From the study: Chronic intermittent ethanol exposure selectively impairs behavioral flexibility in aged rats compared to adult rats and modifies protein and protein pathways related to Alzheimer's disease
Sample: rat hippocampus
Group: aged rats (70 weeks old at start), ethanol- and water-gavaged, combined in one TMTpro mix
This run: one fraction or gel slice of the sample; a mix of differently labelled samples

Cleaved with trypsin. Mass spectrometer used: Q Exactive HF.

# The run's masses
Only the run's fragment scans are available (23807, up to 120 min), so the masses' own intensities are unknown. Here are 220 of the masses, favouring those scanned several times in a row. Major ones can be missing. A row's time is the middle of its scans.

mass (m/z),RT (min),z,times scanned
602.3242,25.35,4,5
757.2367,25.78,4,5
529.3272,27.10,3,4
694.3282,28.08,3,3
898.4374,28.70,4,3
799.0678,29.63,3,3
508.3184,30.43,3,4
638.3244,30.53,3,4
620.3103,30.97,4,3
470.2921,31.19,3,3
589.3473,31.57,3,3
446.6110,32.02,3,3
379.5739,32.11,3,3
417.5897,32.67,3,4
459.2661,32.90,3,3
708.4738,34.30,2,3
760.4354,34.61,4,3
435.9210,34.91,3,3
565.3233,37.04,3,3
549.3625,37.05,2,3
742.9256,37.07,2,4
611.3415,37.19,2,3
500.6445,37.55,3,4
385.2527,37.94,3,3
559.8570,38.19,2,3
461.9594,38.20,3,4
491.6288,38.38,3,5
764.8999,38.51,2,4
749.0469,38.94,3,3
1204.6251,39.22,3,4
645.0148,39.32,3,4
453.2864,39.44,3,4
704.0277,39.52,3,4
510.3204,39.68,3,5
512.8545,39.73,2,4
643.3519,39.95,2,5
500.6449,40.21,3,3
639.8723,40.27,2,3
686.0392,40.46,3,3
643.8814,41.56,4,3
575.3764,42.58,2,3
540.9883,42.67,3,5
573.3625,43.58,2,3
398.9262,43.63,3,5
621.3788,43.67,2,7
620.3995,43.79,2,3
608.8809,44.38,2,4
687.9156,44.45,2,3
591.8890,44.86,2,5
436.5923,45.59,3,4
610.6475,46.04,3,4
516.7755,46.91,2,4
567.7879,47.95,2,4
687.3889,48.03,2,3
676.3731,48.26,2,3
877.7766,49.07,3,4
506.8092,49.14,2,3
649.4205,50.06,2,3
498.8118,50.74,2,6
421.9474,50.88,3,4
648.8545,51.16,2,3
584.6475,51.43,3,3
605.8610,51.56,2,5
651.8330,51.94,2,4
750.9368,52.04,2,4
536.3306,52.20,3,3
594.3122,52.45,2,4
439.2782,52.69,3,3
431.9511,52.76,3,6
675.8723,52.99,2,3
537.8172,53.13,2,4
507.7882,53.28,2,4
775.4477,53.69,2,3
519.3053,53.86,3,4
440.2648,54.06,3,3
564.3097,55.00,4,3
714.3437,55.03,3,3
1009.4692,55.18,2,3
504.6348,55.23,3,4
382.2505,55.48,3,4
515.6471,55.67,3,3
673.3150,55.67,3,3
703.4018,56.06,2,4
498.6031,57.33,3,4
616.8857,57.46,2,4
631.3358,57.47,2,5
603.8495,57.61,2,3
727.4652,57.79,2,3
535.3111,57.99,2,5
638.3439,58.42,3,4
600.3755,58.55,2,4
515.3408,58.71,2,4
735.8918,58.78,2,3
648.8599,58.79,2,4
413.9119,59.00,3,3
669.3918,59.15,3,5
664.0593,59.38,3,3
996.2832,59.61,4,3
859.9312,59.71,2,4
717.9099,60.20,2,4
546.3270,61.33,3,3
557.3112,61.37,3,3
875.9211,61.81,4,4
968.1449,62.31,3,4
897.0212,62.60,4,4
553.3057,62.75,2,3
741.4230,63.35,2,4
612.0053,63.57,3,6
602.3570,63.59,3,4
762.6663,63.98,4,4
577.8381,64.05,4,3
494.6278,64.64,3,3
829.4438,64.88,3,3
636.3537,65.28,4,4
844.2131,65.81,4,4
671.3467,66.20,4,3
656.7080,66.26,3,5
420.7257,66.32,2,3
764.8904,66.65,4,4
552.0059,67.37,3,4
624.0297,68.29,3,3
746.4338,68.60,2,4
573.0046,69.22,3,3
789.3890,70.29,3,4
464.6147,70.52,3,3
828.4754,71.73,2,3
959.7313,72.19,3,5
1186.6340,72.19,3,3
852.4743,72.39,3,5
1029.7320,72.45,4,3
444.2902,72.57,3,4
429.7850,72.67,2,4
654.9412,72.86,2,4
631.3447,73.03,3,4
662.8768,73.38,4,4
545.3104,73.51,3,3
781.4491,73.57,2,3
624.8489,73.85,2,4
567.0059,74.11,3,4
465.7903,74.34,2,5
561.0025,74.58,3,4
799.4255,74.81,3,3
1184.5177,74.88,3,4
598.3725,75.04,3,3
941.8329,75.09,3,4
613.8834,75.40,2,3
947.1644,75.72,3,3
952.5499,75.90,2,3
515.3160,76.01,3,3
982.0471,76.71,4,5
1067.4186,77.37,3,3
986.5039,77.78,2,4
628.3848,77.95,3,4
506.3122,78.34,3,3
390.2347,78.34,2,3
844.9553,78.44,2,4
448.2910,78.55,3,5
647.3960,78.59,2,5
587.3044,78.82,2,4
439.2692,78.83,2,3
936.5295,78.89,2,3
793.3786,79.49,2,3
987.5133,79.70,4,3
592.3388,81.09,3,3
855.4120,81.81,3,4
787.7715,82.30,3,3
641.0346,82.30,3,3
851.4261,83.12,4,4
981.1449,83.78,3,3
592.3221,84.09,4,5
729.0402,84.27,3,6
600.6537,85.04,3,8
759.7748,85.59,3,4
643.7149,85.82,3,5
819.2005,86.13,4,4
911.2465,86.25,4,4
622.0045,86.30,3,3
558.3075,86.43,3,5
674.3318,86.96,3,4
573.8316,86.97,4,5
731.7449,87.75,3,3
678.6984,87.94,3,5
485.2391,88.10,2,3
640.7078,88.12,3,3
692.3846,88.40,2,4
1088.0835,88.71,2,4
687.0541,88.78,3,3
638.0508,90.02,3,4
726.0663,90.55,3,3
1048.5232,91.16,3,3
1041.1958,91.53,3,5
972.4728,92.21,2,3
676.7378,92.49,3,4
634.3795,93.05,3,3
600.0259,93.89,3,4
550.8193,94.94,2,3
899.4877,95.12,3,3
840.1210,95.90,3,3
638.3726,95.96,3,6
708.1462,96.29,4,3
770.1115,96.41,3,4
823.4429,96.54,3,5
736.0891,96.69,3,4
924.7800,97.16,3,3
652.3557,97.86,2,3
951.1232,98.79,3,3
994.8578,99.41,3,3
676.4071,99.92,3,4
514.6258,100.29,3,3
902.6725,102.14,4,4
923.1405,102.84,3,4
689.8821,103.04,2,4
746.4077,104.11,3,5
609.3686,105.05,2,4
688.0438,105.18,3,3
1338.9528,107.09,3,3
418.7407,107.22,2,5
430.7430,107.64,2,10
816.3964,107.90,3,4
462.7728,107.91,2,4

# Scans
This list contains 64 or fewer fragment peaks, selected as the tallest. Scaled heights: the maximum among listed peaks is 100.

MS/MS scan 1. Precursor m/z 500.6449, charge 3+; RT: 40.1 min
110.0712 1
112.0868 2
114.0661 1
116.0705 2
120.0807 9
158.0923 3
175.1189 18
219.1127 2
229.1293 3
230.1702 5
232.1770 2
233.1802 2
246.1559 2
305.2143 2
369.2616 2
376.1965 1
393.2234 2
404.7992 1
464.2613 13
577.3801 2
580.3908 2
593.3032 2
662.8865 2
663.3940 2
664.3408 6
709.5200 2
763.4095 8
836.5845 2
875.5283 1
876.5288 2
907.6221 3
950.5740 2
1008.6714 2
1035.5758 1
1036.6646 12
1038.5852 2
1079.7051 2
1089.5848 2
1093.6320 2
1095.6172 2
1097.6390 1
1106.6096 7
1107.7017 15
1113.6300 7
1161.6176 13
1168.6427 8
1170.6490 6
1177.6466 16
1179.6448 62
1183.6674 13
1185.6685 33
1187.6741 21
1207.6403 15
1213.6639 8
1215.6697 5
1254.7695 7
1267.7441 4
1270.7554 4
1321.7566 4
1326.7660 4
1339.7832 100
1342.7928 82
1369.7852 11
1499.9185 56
Fragment matches:
mz,ion
112.0868,imm R-NH3
120.0807,imm F
158.0923,y(1)-NH3
175.1189,y(1)
229.1293,y(2)-NH3
246.1559,y(2)
305.2143,intact tag
369.2616,b(1) 2+
376.1965,y(3)-NH3
393.2234,y(3)
464.2613,y(4)
593.3032,y(5)
664.3408,y(6)
709.5200,a(1)
763.4095,y(7)
836.5845,b(2)
907.6221,b(3)
1008.6714,a(4)
1036.6646,b(4)
1079.7051,a(5)
1107.7017,b(5)
1254.7695,b(6)
1499.9185,precursor
Putative peptide: [+304.2071]-K[+304.2071]VAEAFAR 0.99
From: Glycerol-3-phosphate dehydrogenase [NAD(+)], cytoplasmic (Gpd1, O35077)

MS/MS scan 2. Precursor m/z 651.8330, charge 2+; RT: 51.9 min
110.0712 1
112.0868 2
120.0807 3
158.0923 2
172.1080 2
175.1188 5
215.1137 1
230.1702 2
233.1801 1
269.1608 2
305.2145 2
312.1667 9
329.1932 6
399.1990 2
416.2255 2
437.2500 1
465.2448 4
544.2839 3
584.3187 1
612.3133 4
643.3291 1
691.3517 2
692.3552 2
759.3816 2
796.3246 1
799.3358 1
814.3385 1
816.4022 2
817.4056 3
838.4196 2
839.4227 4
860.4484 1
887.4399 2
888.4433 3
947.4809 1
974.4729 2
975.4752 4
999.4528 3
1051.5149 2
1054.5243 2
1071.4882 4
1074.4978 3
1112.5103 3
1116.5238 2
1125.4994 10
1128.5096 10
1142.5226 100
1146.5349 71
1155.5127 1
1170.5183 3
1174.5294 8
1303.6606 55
Fragment matches:
mz,ion
112.0868,imm R-NH3
120.0807,imm F
158.0923,y(1)-NH3
175.1188,y(1)
215.1137,y(2)-NH3
305.2145,intact tag
312.1667,y(3)-NH3
329.1932,y(3)
399.1990,y(4)-NH3
416.2255,y(4)
437.2500,a(1)
465.2448,b(1)
544.2839,y(6)
584.3187,a(2)
612.3133,b(2)
691.3517,y(7)
759.3816,b(3)
816.4022,b(4)
838.4196,y(8)
887.4399,b(5)
974.4729,b(6)
Putative peptide: [+304.2071]-C[+57.0215]FFGASPGR 0.99
From: Protein kinase C gamma type (Prkcg, P63319)

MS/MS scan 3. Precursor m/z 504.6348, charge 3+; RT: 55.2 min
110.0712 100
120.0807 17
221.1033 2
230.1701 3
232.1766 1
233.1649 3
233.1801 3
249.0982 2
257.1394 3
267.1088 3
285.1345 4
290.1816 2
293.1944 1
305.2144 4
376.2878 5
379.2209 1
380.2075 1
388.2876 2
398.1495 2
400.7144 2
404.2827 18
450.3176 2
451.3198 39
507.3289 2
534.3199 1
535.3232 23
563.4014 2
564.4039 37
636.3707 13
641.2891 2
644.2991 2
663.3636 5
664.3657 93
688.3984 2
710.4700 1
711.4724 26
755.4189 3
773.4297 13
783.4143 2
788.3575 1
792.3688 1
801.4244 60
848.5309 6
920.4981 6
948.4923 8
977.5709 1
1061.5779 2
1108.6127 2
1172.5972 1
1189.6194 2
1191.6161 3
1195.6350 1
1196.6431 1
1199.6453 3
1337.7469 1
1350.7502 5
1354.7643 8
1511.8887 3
Fragment matches:
mz,ion
110.0712,imm H
120.0807,imm F
249.0982,internal EH-H2O
257.1394,internal HF-CO
267.1088,internal EH
285.1345,internal HF
305.2144,intact tag
376.2878,a(1)
398.1495,internal MEH
404.2827,b(1)
451.3198,y(1)
507.3289,a(2)
535.3232,b(2)
564.4039,y(2)
636.3707,a(3)
664.3657,b(3)
711.4724,y(3)
773.4297,a(4)
783.4143,b(4)-H2O
801.4244,b(4)
848.5309,y(4)
920.4981,a(5)
948.4923,b(5)
977.5709,y(5)
1061.5779,b(6)
1108.6127,y(6)
1511.8887,precursor
Putative peptide: [+304.2071]-VMEHFIK[+304.2071] 0.99
From: Endoplasmic reticulum chaperone BiP (Hspa5, P06761)

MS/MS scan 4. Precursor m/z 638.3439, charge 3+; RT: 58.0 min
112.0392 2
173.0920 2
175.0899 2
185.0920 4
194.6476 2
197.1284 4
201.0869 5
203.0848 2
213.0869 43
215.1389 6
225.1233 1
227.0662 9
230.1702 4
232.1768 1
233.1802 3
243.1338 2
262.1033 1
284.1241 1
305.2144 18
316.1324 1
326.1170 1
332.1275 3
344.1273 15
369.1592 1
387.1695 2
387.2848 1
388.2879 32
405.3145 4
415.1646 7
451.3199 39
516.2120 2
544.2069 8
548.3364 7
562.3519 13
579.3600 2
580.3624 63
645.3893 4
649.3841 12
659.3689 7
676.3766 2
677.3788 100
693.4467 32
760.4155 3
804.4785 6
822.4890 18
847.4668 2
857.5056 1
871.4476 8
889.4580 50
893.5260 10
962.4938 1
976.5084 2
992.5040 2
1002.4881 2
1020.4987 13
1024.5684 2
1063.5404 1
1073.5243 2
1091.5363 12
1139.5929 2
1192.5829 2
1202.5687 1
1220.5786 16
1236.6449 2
Fragment matches:
mz,ion
173.0920,internal AE-CO
175.0899,internal MA-CO
185.0920,internal PD-CO
201.0869,internal AE
203.0848,internal MA
213.0869,internal PD
215.1389,internal EI-CO
225.1233,internal EI-H2O
227.0662,b(2)-H2O
243.1338,internal EI
305.2144,intact tag
332.1275,internal MAE
344.1273,internal PDM
415.1646,internal PDMA
451.3199,y(1)
544.2069,internal PDMAE
548.3364,internal DK[+304.2071]
562.3519,y(2)-H2O
580.3624,y(2)
645.3893,internal DK[+304.2071]P
649.3841,a(3)
659.3689,b(3)-H2O
677.3788,b(3)
693.4467,y(3)
760.4155,internal DK[+304.2071]PD
804.4785,y(4)-H2O
822.4890,y(4)
871.4476,b(5)-H2O
889.4580,b(5)
893.5260,y(5)
992.5040,a(6)
1002.4881,b(6)-H2O
1020.4987,b(6)
1024.5684,y(6)
1063.5404,a(7)
1073.5243,b(7)-H2O
1091.5363,b(7)
1139.5929,y(7)
1192.5829,a(8)
1202.5687,b(8)-H2O
1220.5786,b(8)
1236.6449,y(8)
Putative peptide: [+42.0106]-SDK[+304.2071]PDMAEIEK[+304.2071] 0.99
From: Thymosin beta-4 (Tmsb4x, P62329)

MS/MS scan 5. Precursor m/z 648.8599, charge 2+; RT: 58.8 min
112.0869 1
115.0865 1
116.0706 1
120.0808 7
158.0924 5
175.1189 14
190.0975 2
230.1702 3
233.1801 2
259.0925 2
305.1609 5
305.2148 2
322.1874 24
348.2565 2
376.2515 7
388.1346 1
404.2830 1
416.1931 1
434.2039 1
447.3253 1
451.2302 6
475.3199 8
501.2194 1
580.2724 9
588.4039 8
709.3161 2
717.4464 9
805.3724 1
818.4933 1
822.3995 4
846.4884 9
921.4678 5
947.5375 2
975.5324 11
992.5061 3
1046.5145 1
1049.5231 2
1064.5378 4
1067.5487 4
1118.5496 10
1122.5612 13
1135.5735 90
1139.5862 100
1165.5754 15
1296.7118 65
Fragment matches:
mz,ion
112.0869,imm R-NH3
120.0808,imm F
158.0924,y(1)-NH3
175.1189,y(1)
305.1609,y(2)-NH3
305.2148,intact tag
322.1874,y(2)
348.2565,a(1)
376.2515,b(1)
388.1346,internal EEE
434.2039,y(3)-NH3
447.3253,a(2)
451.2302,y(3)
475.3199,b(2)
501.2194,internal LEEE
580.2724,y(4)
588.4039,b(3)
709.3161,y(5)
717.4464,b(4)
805.3724,y(6)-NH3
818.4933,a(5)
822.3995,y(6)
846.4884,b(5)
921.4678,y(7)
947.5375,a(6)
975.5324,b(6)
1296.7118,precursor
Putative peptide: [+304.2071]-AVLEEEFR 0.99
From: Protein rogdi homolog (Rogdi, Q4V7D2)

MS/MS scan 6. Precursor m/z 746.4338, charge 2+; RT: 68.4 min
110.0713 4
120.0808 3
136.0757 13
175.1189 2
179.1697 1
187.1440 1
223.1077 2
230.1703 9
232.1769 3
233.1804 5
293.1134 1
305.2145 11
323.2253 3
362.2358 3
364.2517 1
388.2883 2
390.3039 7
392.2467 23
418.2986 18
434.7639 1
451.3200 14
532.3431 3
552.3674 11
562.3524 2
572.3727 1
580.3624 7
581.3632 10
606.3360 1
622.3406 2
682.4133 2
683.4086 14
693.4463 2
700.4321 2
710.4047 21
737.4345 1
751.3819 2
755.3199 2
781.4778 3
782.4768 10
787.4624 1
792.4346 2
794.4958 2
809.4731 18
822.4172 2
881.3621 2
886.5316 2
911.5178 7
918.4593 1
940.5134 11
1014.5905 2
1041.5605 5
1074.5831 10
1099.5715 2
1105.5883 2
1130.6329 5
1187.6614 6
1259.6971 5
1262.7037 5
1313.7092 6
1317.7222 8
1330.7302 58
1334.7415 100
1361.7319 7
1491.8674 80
Fragment matches:
mz,ion
120.0808,imm F
175.1189,y(1)
305.2145,intact tag
362.2358,b(1)
572.3727,b(3)
606.3360,y(5)
683.4086,b(4)-NH3
700.4321,b(4)
737.4345,precursor-H2O 2+
787.4624,b(5)
792.4346,y(7)
886.5316,b(6)
1014.5905,b(7)
1130.6329,y(10)
1491.8674,precursor
Putative peptide: [+304.2071]-GPLQSVQVFGR 0.90
From: Small ribosomal subunit protein uS9 (Rps16, P62250)
Likely interfering peptide: [+304.2071]-LYEVMTK[+304.2071] (2+, m/z 746.44): y(1) 451.3200, y(2) 552.3674, b(2) 581.3632, b(3) 710.4047, y(4) 782.4768, b(4) 809.4731, y(5) 911.5178, b(5) 940.5134, b(6) 1041.5605, y(6) 1074.5831

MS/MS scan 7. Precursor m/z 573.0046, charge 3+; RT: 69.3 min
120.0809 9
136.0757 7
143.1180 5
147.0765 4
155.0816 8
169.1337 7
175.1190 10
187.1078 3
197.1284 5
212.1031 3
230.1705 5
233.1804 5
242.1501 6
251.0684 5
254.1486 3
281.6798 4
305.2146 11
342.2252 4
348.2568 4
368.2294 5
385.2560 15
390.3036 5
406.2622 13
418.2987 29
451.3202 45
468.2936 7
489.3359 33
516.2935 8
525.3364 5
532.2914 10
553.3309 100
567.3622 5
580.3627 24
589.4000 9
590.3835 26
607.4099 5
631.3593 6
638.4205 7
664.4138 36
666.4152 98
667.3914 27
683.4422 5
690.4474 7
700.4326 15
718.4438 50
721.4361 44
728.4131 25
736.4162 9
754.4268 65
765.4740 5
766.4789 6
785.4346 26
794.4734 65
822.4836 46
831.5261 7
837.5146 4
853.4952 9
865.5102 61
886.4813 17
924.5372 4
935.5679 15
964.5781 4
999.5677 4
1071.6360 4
Fragment matches:
mz,ion
175.1190,y(1)
254.1486,internal GPV
305.2146,intact tag
368.2294,y(3)-NH3
385.2560,y(3)
390.3036,a(1)
418.2987,b(1)
468.2936,y(4)-CH4SO
489.3359,b(2)
532.2914,y(4)
567.3622,y(5)-CH4SO
590.3835,b(3)
631.3593,y(5)
664.4138,y(6)-CH4SO
690.4474,a(4)
700.4326,b(4)-H2O
718.4438,b(4)
721.4361,y(7)-CH4SO
728.4131,y(6)
785.4346,y(7)
822.4836,y(8)-CH4SO
831.5261,b(5)
886.4813,y(8)
935.5679,y(9)-CH4SO
999.5677,y(9)
Putative peptide: [+304.2071]-LATQLTGPVM[+15.9949]PIR 0.99
From: Large ribosomal subunit protein eL13 (Rpl13, P41123)

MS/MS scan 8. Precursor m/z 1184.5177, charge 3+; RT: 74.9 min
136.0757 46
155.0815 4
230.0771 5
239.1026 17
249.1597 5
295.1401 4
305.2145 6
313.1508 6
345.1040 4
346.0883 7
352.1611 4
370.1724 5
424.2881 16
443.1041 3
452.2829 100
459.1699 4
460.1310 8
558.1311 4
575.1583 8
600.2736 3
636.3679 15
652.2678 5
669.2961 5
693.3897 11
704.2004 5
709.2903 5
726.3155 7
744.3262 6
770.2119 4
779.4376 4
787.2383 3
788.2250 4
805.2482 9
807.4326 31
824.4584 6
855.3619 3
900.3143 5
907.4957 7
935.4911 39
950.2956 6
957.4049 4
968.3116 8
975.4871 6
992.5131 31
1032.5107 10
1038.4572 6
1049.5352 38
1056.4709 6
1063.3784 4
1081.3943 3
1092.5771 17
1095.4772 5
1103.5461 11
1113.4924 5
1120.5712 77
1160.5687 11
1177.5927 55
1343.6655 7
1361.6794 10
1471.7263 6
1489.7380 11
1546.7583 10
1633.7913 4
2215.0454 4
Fragment matches:
mz,ion
136.0757,imm Y
155.0815,internal GP
230.0771,internal DN
239.1026,y(2)
295.1401,internal PSQ-H2O
305.2145,intact tag
313.1508,internal PSQ
345.1040,internal DND
346.0883,internal DDD
370.1724,internal GPSQ
424.2881,a(1)
452.2829,b(1)
459.1699,internal DDDL
460.1310,internal DNDD
636.3679,b(3)
693.3897,b(4)
779.4376,a(5)
807.4326,b(5)
907.4957,a(6)
935.4911,b(6)
975.4871,b(7)-NH3
992.5131,b(7)
1032.5107,b(8)-NH3
1049.5352,b(8)
1092.5771,a(9)
1103.5461,b(9)-NH3
1120.5712,b(9)
1160.5687,b(10)-NH3
1177.5927,b(10)
1343.6655,b(12)-H2O
1361.6794,b(12)
1471.7263,b(13)-H2O
1489.7380,b(13)
1546.7583,b(14)
1633.7913,b(15)
2215.0454,b(23)-H2O
Putative peptide: [+304.2071]-FPSGNQGGAGPSQGSGGGTGGNVYTEDNDDDLYG 0.90
From: Transitional endoplasmic reticulum ATPase (Vcp, P46462)

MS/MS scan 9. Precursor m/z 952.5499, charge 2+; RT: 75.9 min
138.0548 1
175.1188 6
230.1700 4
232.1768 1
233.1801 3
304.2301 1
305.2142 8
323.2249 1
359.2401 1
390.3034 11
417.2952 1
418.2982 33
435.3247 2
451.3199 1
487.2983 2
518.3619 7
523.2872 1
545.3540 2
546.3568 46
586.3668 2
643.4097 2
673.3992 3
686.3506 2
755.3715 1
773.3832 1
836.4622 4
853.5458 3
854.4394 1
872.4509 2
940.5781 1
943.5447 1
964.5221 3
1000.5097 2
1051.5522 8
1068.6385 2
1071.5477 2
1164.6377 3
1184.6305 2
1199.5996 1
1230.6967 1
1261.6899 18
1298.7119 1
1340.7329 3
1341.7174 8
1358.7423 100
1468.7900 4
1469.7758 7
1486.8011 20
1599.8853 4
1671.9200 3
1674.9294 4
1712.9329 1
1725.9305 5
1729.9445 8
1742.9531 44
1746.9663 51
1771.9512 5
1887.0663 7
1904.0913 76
Fragment matches:
mz,ion
175.1188,y(1)
305.2142,intact tag
359.2401,y(3)
390.3034,a(1)
418.2982,b(1)
487.2983,y(4)
518.3619,a(2)
523.2872,internal PPLSQ
546.3568,b(2)
586.3668,y(5)
643.4097,b(3)
673.3992,y(6)
686.3506,internal PPLSQY
836.4622,y(7)
853.5458,b(5)
940.5781,b(6)
943.5447,precursor-H2O 2+
964.5221,y(8)
1051.5522,y(9)
1068.6385,b(7)
1164.6377,y(10)
1261.6899,y(11)
1340.7329,y(12)-H2O
1341.7174,y(12)-NH3
1358.7423,y(12)
1468.7900,y(13)-H2O
1469.7758,y(13)-NH3
1486.8011,y(13)
1904.0913,precursor
Putative peptide: [+304.2071]-LQPPLSQYSVQALR 0.99
From: Tenascin-R (Tnr, Q05546)

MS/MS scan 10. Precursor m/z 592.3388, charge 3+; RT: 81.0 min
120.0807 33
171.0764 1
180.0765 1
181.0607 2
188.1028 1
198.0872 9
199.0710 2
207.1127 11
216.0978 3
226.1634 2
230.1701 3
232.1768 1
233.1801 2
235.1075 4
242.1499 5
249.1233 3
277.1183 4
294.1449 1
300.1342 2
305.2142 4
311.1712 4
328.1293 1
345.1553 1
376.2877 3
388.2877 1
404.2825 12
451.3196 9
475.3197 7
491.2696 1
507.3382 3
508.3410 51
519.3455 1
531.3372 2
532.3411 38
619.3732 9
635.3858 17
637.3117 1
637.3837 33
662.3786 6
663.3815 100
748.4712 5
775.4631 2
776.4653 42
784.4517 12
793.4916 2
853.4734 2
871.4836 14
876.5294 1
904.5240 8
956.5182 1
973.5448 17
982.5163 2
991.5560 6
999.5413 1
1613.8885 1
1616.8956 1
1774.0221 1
Fragment matches:
mz,ion
120.0807,imm F
188.1028,internal QS-CO
198.0872,internal QS-H2O
207.1127,internal SF-CO
216.0978,internal QS
226.1634,y(1) 2+
235.1075,internal SF
242.1499,internal LQ
249.1233,internal FE-CO
277.1183,internal FE
305.2142,intact tag
376.2877,a(1)
404.2825,b(1)
451.3196,y(1)
475.3197,b(2)
491.2696,y(6)-H2O 2+
508.3410,y(2)
532.3411,b(3)
619.3732,y(3)-H2O
635.3858,a(4)
637.3837,y(3)
663.3815,b(4)
748.4712,a(5)
776.4653,b(5)
784.4517,y(4)
853.4734,y(5)-H2O
871.4836,y(5)
876.5294,a(6)
904.5240,b(6)
973.5448,b(7)-H2O
982.5163,y(6)-NH3
991.5560,b(7)
999.5413,y(6)
Putative peptide: [+304.2071]-VAGMLQSFEGK[+304.2071] 0.99
From: NADH-ubiquinone oxidoreductase 75 kDa subunit, mitochondrial (Ndufs1, Q66HF1)

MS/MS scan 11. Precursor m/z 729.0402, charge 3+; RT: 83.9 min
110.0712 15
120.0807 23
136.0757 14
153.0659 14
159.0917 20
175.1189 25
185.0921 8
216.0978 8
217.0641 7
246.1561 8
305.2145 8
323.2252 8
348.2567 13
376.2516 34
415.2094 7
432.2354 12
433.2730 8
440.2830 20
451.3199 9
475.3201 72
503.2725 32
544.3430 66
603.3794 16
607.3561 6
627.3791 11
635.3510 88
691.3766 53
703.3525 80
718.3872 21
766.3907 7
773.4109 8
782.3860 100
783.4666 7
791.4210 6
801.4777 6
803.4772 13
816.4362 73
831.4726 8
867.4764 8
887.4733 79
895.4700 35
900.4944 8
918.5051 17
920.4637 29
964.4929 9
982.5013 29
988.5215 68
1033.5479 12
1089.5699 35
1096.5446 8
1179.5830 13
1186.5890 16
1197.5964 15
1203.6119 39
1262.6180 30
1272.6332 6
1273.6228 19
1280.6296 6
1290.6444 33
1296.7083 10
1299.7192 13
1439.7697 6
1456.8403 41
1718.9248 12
Fragment matches:
mz,ion
159.0917,imm W
175.1189,y(1)
216.0978,internal NT
246.1561,y(2)
305.2145,intact tag
348.2567,a(1)
376.2516,b(1)
415.2094,y(3)-NH3
432.2354,y(3)
475.3201,b(2)
503.2725,y(4)
607.3561,a(3)
635.3510,b(3)
703.3525,y(6)
718.3872,b(4)-CH4SO
782.3860,b(4)
816.4362,y(7)
831.4726,b(5)-CH4SO
867.4764,a(5)
887.4733,y(8)
895.4700,b(5)
918.5051,b(6)-CH4SO
964.4929,b(6)-H2O
982.5013,b(6)
988.5215,y(9)
1089.5699,y(10)
1096.5446,b(7)
1179.5830,b(8)-H2O
1186.5890,y(11)-NH3
1197.5964,b(8)
1203.6119,y(11)
1272.6332,y(12)-H2O
1273.6228,y(12)-NH3
1280.6296,b(9)-H2O
1290.6444,y(12)
Putative peptide: [+304.2071]-AVC[+57.0215]M[+15.9949]LSNTTAIAEAWAR 0.99
From: Tubulin alpha-1A chain (Tuba1a, P68370) (or a close relative)

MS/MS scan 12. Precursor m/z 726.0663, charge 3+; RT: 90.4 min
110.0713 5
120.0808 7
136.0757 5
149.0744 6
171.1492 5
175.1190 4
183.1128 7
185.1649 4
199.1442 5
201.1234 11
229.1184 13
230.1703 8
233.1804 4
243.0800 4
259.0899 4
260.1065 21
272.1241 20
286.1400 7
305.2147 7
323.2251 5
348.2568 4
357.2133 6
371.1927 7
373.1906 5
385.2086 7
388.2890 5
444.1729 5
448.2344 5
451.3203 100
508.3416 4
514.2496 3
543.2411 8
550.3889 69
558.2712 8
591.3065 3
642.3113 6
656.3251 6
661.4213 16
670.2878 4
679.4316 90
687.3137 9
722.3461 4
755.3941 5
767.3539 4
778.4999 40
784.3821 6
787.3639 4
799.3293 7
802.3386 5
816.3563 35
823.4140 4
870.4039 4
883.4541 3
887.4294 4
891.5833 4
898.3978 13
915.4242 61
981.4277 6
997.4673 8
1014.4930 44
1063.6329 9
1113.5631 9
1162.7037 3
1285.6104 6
Fragment matches:
mz,ion
171.1492,internal VV-CO
199.1442,internal VV
201.1234,internal EV-CO
229.1184,internal EV
243.0800,b(2)-NH3
260.1065,b(2)
272.1241,internal VGD
286.1400,internal GDL
305.2147,intact tag
371.1927,internal VVGD
373.1906,b(3)
385.2086,internal VGDL
444.1729,internal NAEE
451.3203,y(1)
550.3889,y(2)
558.2712,b(5)
661.4213,y(3)-H2O
670.2878,b(6)-NH3
679.4316,y(3)
687.3137,b(6)
778.4999,y(4)
799.3293,b(7)-NH3
816.3563,b(7)
887.4294,a(8)
891.5833,y(5)
898.3978,b(8)-NH3
915.4242,b(8)
997.4673,b(9)-NH3
1014.4930,b(9)
1063.6329,y(7)
1113.5631,b(10)
1162.7037,y(8)
1285.6104,b(12)
Putative peptide: MQINAEEVVVGDLVEVK[+304.2071] 0.99
From: Sodium/potassium-transporting ATPase subunit alpha-2 (Atp1a2, P06686)

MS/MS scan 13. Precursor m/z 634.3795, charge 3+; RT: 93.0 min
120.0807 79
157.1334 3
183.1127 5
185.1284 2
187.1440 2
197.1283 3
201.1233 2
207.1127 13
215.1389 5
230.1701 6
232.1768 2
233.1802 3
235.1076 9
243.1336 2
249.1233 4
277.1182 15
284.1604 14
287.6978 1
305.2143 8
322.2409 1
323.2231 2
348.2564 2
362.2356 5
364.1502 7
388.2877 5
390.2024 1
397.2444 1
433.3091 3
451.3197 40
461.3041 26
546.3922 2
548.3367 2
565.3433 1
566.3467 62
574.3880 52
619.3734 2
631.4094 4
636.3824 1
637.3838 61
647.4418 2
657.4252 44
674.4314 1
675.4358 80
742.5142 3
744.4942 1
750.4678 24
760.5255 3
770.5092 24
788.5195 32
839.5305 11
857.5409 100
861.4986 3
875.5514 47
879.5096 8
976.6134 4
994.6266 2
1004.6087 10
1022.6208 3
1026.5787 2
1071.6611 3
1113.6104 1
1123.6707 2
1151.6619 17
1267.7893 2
Fragment matches:
mz,ion
120.0807,imm F
157.1334,internal LA-CO
183.1127,internal LS-H2O
185.1284,internal LA
187.1440,internal LT-CO
197.1283,internal LT-H2O
201.1233,internal LS
207.1127,internal SF-CO
215.1389,internal LT
235.1076,internal SF
243.1336,internal EL
249.1233,internal FE-CO
277.1182,internal FE
305.2143,intact tag
362.2356,b(1)
364.1502,internal SFE
390.2024,internal FEL
433.3091,a(2)
451.3197,y(1)
461.3041,b(2)
546.3922,a(3)
548.3367,y(2)-H2O
566.3467,y(2)
574.3880,b(3)
619.3734,y(3)-H2O
637.3838,y(3)
647.4418,a(4)
657.4252,b(4)-H2O
675.4358,b(4)
750.4678,y(4)
760.5255,a(5)
770.5092,b(5)-H2O
788.5195,b(5)
857.5409,b(6)-H2O
861.4986,y(5)-H2O
875.5514,b(6)
879.5096,y(5)
994.6266,a(7)
1004.6087,b(7)-H2O
1022.6208,b(7)
1026.5787,y(6)
1113.6104,y(7)
1123.6707,a(8)
1151.6619,b(8)
Putative peptide: [+304.2071]-GVLTLSFELADK[+304.2071] 0.99
From: Phosphoglucomutase 2 (Pgm2, F7FLB2)

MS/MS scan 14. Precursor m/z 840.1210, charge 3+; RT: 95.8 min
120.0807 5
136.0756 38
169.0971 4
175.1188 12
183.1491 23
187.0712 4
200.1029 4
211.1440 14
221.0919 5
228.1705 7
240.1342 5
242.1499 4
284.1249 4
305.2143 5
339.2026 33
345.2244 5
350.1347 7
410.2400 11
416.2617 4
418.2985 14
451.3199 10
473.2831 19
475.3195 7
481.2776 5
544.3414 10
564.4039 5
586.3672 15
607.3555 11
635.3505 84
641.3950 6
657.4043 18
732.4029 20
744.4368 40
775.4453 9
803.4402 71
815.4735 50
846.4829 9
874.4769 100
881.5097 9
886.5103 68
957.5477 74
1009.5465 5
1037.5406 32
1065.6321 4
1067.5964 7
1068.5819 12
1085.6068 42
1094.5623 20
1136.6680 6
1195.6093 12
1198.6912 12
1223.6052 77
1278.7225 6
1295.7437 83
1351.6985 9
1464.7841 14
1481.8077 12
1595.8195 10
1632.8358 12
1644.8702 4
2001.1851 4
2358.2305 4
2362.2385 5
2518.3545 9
Fragment matches:
mz,ion
136.0756,imm Y
169.0971,internal PA
175.1188,y(1)
183.1491,internal PL-CO
187.0712,internal GE
200.1029,internal QA
211.1440,internal PL
221.0919,internal YG
240.1342,internal PAA
242.1499,internal LQ
284.1249,internal GEP
305.2143,intact tag
339.2026,internal PLQ
345.2244,y(3)
350.1347,internal YGE
410.2400,internal PLQA
416.2617,y(4)
418.2985,b(1)
473.2831,y(5)
475.3195,b(2)
481.2776,internal PLQAA
586.3672,y(6)
607.3555,a(3)
635.3505,b(3)
657.4043,y(7)
732.4029,b(4)
744.4368,y(8)
775.4453,a(5)
803.4402,b(5)
815.4735,y(9)
846.4829,a(6)
874.4769,b(6)
886.5103,y(10)
957.5477,y(11)
1009.5465,a(7)
1037.5406,b(7)
1067.5964,y(12)-H2O
1068.5819,y(12)-NH3
1085.6068,y(12)
1094.5623,b(8)
1195.6093,a(9)
1198.6912,y(13)
1223.6052,b(9)
1278.7225,y(14)-NH3
1295.7437,y(14)
1464.7841,y(16)-NH3
1481.8077,y(16)
1632.8358,b(13)
1644.8702,y(17)
2518.3545,precursor
Putative peptide: [+304.2071]-LGC[+57.0215]PAAYGEPLQAAASALGAAVR 0.99
From: 40-kDa huntingtin-associated protein (F8a1, M0RDU0)

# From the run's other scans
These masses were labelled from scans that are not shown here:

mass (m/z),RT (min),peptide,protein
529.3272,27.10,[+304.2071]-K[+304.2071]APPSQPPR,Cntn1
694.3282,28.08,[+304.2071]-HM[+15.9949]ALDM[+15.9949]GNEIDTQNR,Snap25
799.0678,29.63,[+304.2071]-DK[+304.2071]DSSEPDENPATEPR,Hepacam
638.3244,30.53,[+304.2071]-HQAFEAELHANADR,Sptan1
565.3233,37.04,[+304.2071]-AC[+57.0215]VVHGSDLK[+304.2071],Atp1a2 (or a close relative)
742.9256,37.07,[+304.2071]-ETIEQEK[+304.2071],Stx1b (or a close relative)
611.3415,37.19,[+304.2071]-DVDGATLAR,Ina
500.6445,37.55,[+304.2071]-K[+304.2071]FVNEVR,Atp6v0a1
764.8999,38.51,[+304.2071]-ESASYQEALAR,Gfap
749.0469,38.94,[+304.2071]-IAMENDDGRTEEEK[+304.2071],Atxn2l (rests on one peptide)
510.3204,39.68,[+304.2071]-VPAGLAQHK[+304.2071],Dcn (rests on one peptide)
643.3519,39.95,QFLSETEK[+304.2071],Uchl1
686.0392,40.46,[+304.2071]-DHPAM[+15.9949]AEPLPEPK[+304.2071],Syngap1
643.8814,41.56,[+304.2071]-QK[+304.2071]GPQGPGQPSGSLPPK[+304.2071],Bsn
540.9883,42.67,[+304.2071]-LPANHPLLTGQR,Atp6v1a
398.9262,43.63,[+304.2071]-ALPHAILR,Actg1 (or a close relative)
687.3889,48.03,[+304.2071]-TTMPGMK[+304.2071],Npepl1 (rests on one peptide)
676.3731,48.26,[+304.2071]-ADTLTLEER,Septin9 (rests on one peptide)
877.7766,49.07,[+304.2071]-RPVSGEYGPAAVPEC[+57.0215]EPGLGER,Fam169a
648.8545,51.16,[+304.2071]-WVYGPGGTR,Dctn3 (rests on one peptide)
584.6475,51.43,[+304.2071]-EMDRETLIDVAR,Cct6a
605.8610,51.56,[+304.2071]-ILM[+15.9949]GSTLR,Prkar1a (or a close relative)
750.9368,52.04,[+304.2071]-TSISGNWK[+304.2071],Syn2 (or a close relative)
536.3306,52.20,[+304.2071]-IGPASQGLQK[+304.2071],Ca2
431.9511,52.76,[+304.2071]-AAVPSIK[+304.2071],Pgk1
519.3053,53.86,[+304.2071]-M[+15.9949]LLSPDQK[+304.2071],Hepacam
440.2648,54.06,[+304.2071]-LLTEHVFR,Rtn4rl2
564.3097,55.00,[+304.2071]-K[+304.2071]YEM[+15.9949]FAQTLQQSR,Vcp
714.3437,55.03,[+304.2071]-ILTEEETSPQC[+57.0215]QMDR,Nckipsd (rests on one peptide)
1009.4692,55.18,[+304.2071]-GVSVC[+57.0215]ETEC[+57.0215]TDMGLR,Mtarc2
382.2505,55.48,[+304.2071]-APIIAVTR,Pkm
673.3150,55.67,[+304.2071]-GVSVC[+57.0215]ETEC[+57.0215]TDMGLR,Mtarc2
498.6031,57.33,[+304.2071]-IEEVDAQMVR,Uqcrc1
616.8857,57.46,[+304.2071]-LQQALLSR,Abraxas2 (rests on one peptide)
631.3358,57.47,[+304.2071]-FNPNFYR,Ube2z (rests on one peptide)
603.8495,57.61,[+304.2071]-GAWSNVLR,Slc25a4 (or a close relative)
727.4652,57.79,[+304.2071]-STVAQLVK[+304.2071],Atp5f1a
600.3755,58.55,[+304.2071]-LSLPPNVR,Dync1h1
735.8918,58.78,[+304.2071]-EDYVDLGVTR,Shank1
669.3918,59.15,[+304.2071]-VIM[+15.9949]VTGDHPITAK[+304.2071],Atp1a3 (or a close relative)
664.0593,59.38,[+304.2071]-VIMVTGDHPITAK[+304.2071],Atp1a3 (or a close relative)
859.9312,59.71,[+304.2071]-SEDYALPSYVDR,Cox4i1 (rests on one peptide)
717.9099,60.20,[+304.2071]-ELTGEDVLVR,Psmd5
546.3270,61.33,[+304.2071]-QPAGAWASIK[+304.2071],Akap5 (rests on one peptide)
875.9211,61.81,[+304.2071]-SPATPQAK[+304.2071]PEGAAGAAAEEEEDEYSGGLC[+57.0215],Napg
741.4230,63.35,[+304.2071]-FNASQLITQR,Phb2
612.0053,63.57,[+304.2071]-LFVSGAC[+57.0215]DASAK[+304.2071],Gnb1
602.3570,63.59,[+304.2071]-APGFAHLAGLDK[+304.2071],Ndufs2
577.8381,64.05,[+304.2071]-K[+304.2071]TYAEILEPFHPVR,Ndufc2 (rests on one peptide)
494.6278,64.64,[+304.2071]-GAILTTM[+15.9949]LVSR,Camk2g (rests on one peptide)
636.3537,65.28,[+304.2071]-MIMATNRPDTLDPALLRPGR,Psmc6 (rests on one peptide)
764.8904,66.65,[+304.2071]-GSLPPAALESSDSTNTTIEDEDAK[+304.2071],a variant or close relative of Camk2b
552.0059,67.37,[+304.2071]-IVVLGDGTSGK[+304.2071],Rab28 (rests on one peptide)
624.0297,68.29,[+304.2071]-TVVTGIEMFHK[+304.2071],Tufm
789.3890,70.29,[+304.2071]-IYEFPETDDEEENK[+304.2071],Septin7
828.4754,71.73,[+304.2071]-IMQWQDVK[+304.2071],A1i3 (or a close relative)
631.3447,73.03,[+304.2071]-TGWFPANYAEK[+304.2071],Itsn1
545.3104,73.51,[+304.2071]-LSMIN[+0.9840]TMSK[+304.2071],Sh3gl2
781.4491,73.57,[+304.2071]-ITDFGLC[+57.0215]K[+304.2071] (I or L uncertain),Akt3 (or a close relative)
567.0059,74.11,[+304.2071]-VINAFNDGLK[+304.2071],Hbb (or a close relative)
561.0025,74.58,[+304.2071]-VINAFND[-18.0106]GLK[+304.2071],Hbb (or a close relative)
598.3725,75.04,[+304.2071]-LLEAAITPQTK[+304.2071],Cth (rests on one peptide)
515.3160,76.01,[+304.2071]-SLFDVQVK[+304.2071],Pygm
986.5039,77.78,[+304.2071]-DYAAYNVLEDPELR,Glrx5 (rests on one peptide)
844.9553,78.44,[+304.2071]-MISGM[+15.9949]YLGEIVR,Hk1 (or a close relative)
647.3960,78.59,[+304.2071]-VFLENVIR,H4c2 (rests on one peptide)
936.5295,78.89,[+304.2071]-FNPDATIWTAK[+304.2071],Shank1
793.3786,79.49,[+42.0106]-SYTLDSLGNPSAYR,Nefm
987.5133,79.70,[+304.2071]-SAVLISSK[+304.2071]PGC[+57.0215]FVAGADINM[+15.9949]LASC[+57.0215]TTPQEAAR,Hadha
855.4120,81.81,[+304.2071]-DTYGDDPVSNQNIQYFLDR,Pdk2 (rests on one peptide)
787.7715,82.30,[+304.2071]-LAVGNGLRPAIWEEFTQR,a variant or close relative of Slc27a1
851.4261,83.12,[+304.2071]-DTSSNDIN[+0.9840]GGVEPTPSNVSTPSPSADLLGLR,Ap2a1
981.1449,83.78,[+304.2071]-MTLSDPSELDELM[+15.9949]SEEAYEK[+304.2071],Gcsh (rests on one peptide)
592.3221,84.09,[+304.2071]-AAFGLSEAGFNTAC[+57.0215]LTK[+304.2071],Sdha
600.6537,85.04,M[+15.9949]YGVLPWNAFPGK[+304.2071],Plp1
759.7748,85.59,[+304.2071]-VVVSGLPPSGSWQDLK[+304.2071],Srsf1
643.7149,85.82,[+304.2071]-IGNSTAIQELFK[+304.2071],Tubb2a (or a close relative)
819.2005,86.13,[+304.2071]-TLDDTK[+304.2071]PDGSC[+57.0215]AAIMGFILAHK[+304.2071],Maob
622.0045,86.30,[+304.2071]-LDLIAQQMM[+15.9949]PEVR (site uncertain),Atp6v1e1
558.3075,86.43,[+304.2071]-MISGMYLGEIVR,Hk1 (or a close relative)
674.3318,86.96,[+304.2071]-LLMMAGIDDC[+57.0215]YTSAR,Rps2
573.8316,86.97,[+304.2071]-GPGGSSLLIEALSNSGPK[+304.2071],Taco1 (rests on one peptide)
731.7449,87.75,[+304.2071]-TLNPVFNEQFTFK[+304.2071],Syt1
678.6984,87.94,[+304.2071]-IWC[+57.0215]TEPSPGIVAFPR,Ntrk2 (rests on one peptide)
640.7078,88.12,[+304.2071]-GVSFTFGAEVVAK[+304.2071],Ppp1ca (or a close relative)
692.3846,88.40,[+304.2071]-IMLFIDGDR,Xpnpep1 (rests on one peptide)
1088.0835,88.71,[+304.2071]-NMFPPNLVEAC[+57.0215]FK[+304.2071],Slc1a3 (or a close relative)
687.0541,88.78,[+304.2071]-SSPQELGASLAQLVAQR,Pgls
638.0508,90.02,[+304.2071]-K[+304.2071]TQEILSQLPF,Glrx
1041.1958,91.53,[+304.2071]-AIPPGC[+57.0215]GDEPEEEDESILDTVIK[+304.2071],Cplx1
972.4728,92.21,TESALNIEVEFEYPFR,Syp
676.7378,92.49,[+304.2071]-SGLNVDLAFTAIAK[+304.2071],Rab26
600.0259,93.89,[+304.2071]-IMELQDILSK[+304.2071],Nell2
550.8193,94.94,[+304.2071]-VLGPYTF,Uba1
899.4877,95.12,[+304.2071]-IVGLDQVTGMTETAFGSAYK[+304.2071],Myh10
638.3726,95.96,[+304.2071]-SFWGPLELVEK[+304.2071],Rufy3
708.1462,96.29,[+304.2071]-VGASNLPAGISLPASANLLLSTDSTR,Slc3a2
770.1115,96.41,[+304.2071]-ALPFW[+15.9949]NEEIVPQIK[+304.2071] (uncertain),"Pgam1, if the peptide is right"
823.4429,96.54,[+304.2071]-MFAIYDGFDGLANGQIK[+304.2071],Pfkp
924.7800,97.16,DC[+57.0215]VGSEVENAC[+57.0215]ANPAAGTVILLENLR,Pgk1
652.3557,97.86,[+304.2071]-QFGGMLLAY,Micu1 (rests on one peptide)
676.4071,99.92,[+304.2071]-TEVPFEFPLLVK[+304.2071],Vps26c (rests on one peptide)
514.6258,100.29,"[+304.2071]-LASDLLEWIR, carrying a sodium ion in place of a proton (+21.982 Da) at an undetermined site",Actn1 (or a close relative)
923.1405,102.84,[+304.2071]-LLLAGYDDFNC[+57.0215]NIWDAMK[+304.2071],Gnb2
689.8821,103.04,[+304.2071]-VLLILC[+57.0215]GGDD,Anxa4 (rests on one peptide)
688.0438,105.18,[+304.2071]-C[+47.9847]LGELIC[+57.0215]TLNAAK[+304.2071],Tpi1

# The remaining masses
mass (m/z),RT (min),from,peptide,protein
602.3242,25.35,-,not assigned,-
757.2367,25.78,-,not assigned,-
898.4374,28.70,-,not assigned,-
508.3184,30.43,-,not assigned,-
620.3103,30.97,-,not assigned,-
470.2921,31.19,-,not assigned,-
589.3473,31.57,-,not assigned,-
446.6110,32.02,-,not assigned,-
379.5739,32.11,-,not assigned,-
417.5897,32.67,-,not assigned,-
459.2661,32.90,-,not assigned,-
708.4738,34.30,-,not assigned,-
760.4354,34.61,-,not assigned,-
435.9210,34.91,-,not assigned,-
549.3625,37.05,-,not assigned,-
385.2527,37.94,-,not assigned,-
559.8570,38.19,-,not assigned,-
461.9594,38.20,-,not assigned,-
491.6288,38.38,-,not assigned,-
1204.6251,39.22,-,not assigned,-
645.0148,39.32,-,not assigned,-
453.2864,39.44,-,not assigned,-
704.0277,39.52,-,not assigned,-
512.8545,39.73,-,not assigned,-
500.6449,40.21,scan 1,[+304.2071]-K[+304.2071]VAEAFAR,Gpd1
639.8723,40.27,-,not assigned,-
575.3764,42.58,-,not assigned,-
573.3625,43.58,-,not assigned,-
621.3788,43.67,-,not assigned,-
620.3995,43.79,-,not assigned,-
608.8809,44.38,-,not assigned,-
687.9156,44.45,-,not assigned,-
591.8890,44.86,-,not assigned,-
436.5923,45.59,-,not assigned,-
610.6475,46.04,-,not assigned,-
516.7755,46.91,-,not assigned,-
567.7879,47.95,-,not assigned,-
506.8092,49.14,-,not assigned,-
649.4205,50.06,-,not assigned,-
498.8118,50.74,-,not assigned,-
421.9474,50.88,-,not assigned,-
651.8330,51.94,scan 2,[+304.2071]-C[+57.0215]FFGASPGR,Prkcg
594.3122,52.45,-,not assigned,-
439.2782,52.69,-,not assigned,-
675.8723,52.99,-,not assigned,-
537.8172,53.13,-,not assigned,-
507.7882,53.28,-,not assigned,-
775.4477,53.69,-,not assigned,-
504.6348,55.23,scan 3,[+304.2071]-VMEHFIK[+304.2071],Hspa5
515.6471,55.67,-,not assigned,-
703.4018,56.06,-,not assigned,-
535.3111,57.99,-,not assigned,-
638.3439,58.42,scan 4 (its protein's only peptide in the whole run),[+42.0106]-SDK[+304.2071]PDMAEIEK[+304.2071],Tmsb4x (rests on one peptide)
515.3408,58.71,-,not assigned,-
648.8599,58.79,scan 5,[+304.2071]-AVLEEEFR,Rogdi
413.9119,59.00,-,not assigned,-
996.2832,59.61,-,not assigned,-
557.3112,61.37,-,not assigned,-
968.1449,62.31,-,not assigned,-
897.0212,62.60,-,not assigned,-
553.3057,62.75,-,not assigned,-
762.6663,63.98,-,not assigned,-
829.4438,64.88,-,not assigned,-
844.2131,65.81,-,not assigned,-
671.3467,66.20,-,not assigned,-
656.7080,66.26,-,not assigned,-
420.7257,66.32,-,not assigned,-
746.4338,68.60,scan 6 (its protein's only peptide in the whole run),[+304.2071]-GPLQSVQVFGR,Rps16 (rests on one peptide)
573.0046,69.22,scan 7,[+304.2071]-LATQLTGPVM[+15.9949]PIR,Rpl13
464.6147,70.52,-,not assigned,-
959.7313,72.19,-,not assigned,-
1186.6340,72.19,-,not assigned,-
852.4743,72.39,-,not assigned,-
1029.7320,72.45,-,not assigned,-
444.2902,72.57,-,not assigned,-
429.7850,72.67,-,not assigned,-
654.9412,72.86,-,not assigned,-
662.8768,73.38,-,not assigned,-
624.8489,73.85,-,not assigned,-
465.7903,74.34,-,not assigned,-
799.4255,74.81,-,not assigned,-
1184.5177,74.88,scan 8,[+304.2071]-FPSGNQGGAGPSQGSGGGTGGNVYTEDNDDDLYG,Vcp
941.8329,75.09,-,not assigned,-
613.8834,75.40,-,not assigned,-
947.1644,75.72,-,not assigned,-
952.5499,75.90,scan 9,[+304.2071]-LQPPLSQYSVQALR,Tnr
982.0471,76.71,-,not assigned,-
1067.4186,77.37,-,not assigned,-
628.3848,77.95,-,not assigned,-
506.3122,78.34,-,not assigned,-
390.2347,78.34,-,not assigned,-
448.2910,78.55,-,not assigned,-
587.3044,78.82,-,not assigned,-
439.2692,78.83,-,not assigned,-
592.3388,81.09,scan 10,[+304.2071]-VAGMLQSFEGK[+304.2071],Ndufs1
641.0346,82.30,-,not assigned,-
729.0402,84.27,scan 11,[+304.2071]-AVC[+57.0215]M[+15.9949]LSNTTAIAEAWAR,Tuba1a (or a close relative)
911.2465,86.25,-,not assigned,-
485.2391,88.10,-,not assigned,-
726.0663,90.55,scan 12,MQINAEEVVVGDLVEVK[+304.2071],Atp1a2
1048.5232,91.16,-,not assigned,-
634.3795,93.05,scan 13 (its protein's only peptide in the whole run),[+304.2071]-GVLTLSFELADK[+304.2071],Pgm2 (rests on one peptide)
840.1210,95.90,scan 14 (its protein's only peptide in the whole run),[+304.2071]-LGC[+57.0215]PAAYGEPLQAAASALGAAVR,F8a1 (rests on one peptide)
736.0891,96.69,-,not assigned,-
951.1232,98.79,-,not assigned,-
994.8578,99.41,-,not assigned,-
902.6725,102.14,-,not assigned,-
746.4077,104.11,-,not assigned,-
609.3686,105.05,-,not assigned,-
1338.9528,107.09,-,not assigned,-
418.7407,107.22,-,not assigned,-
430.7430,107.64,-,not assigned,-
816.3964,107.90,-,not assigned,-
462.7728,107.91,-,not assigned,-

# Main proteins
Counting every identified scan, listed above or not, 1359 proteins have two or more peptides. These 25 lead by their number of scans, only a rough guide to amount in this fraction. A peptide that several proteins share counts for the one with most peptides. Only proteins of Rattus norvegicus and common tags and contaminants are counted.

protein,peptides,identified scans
"Tubulin alpha-1A chain (Tuba1a, P68370) (or a close relative)",20,104
"Tubulin beta-2A chain (Tubb2a, P85108)",32,68
"Spectrin alpha chain, non-erythrocytic 1 (Sptan1, P16086)",31,51
"Cytoplasmic dynein 1 heavy chain 1 (Dync1h1, P38650)",26,44
"Actin, cytoplasmic 2 (Actg1, P63259)",22,44
"Sodium/potassium-transporting ATPase subunit alpha-3 (Atp1a3, P06687)",22,39
"Dynamin-1 (Dnm1, P21575)",13,31
"Calmodulin-1 (Calm1, P0DP29)",10,31
"Hemoglobin subunit beta-1 (Hbb, P02091)",10,31
"Clathrin heavy chain 1 (Cltc, P11442)",23,30
"Spectrin beta chain (Sptbn1, A6JQC5)",17,30
"Microtubule-associated protein 1B (Map1b, P15205)",16,30
"Glial fibrillary acidic protein (Gfap, P47819)",13,30
"Guanine nucleotide-binding protein G(I)/G(S)/G(T) subunit beta-1 (Gnb1, P54311)",7,29
"Phosphoglycerate kinase 1 (Pgk1, P16617)",13,27
"Myelin proteolipid protein (Plp1, P60203)",10,27
"Ankyrin 2 (Ank2, A0A0G2KAS9)",20,26
"Pyruvate kinase PKM (Pkm, P11980)",16,25
"ATPase H+ transporting V1 subunit E1 (Atp6v1e1, A0A8I6GFS9)",6,25
"Microtubule-associated protein 1A (Map1a, P34926)",18,23
"Hexokinase-1 (Hk1, P05708)",12,23
"Dihydropyrimidinase-related protein 2 (Dpysl2, P47942)",8,23
"Spectrin beta chain, non-erythrocytic 2 (Sptbn2, Q9QWN8)",16,22
"Microtubule-associated protein 2 (Map2, P15146)",17,21
"ATP synthase F(1) complex subunit alpha, mitochondrial (Atp5f1a, P15999)",17,21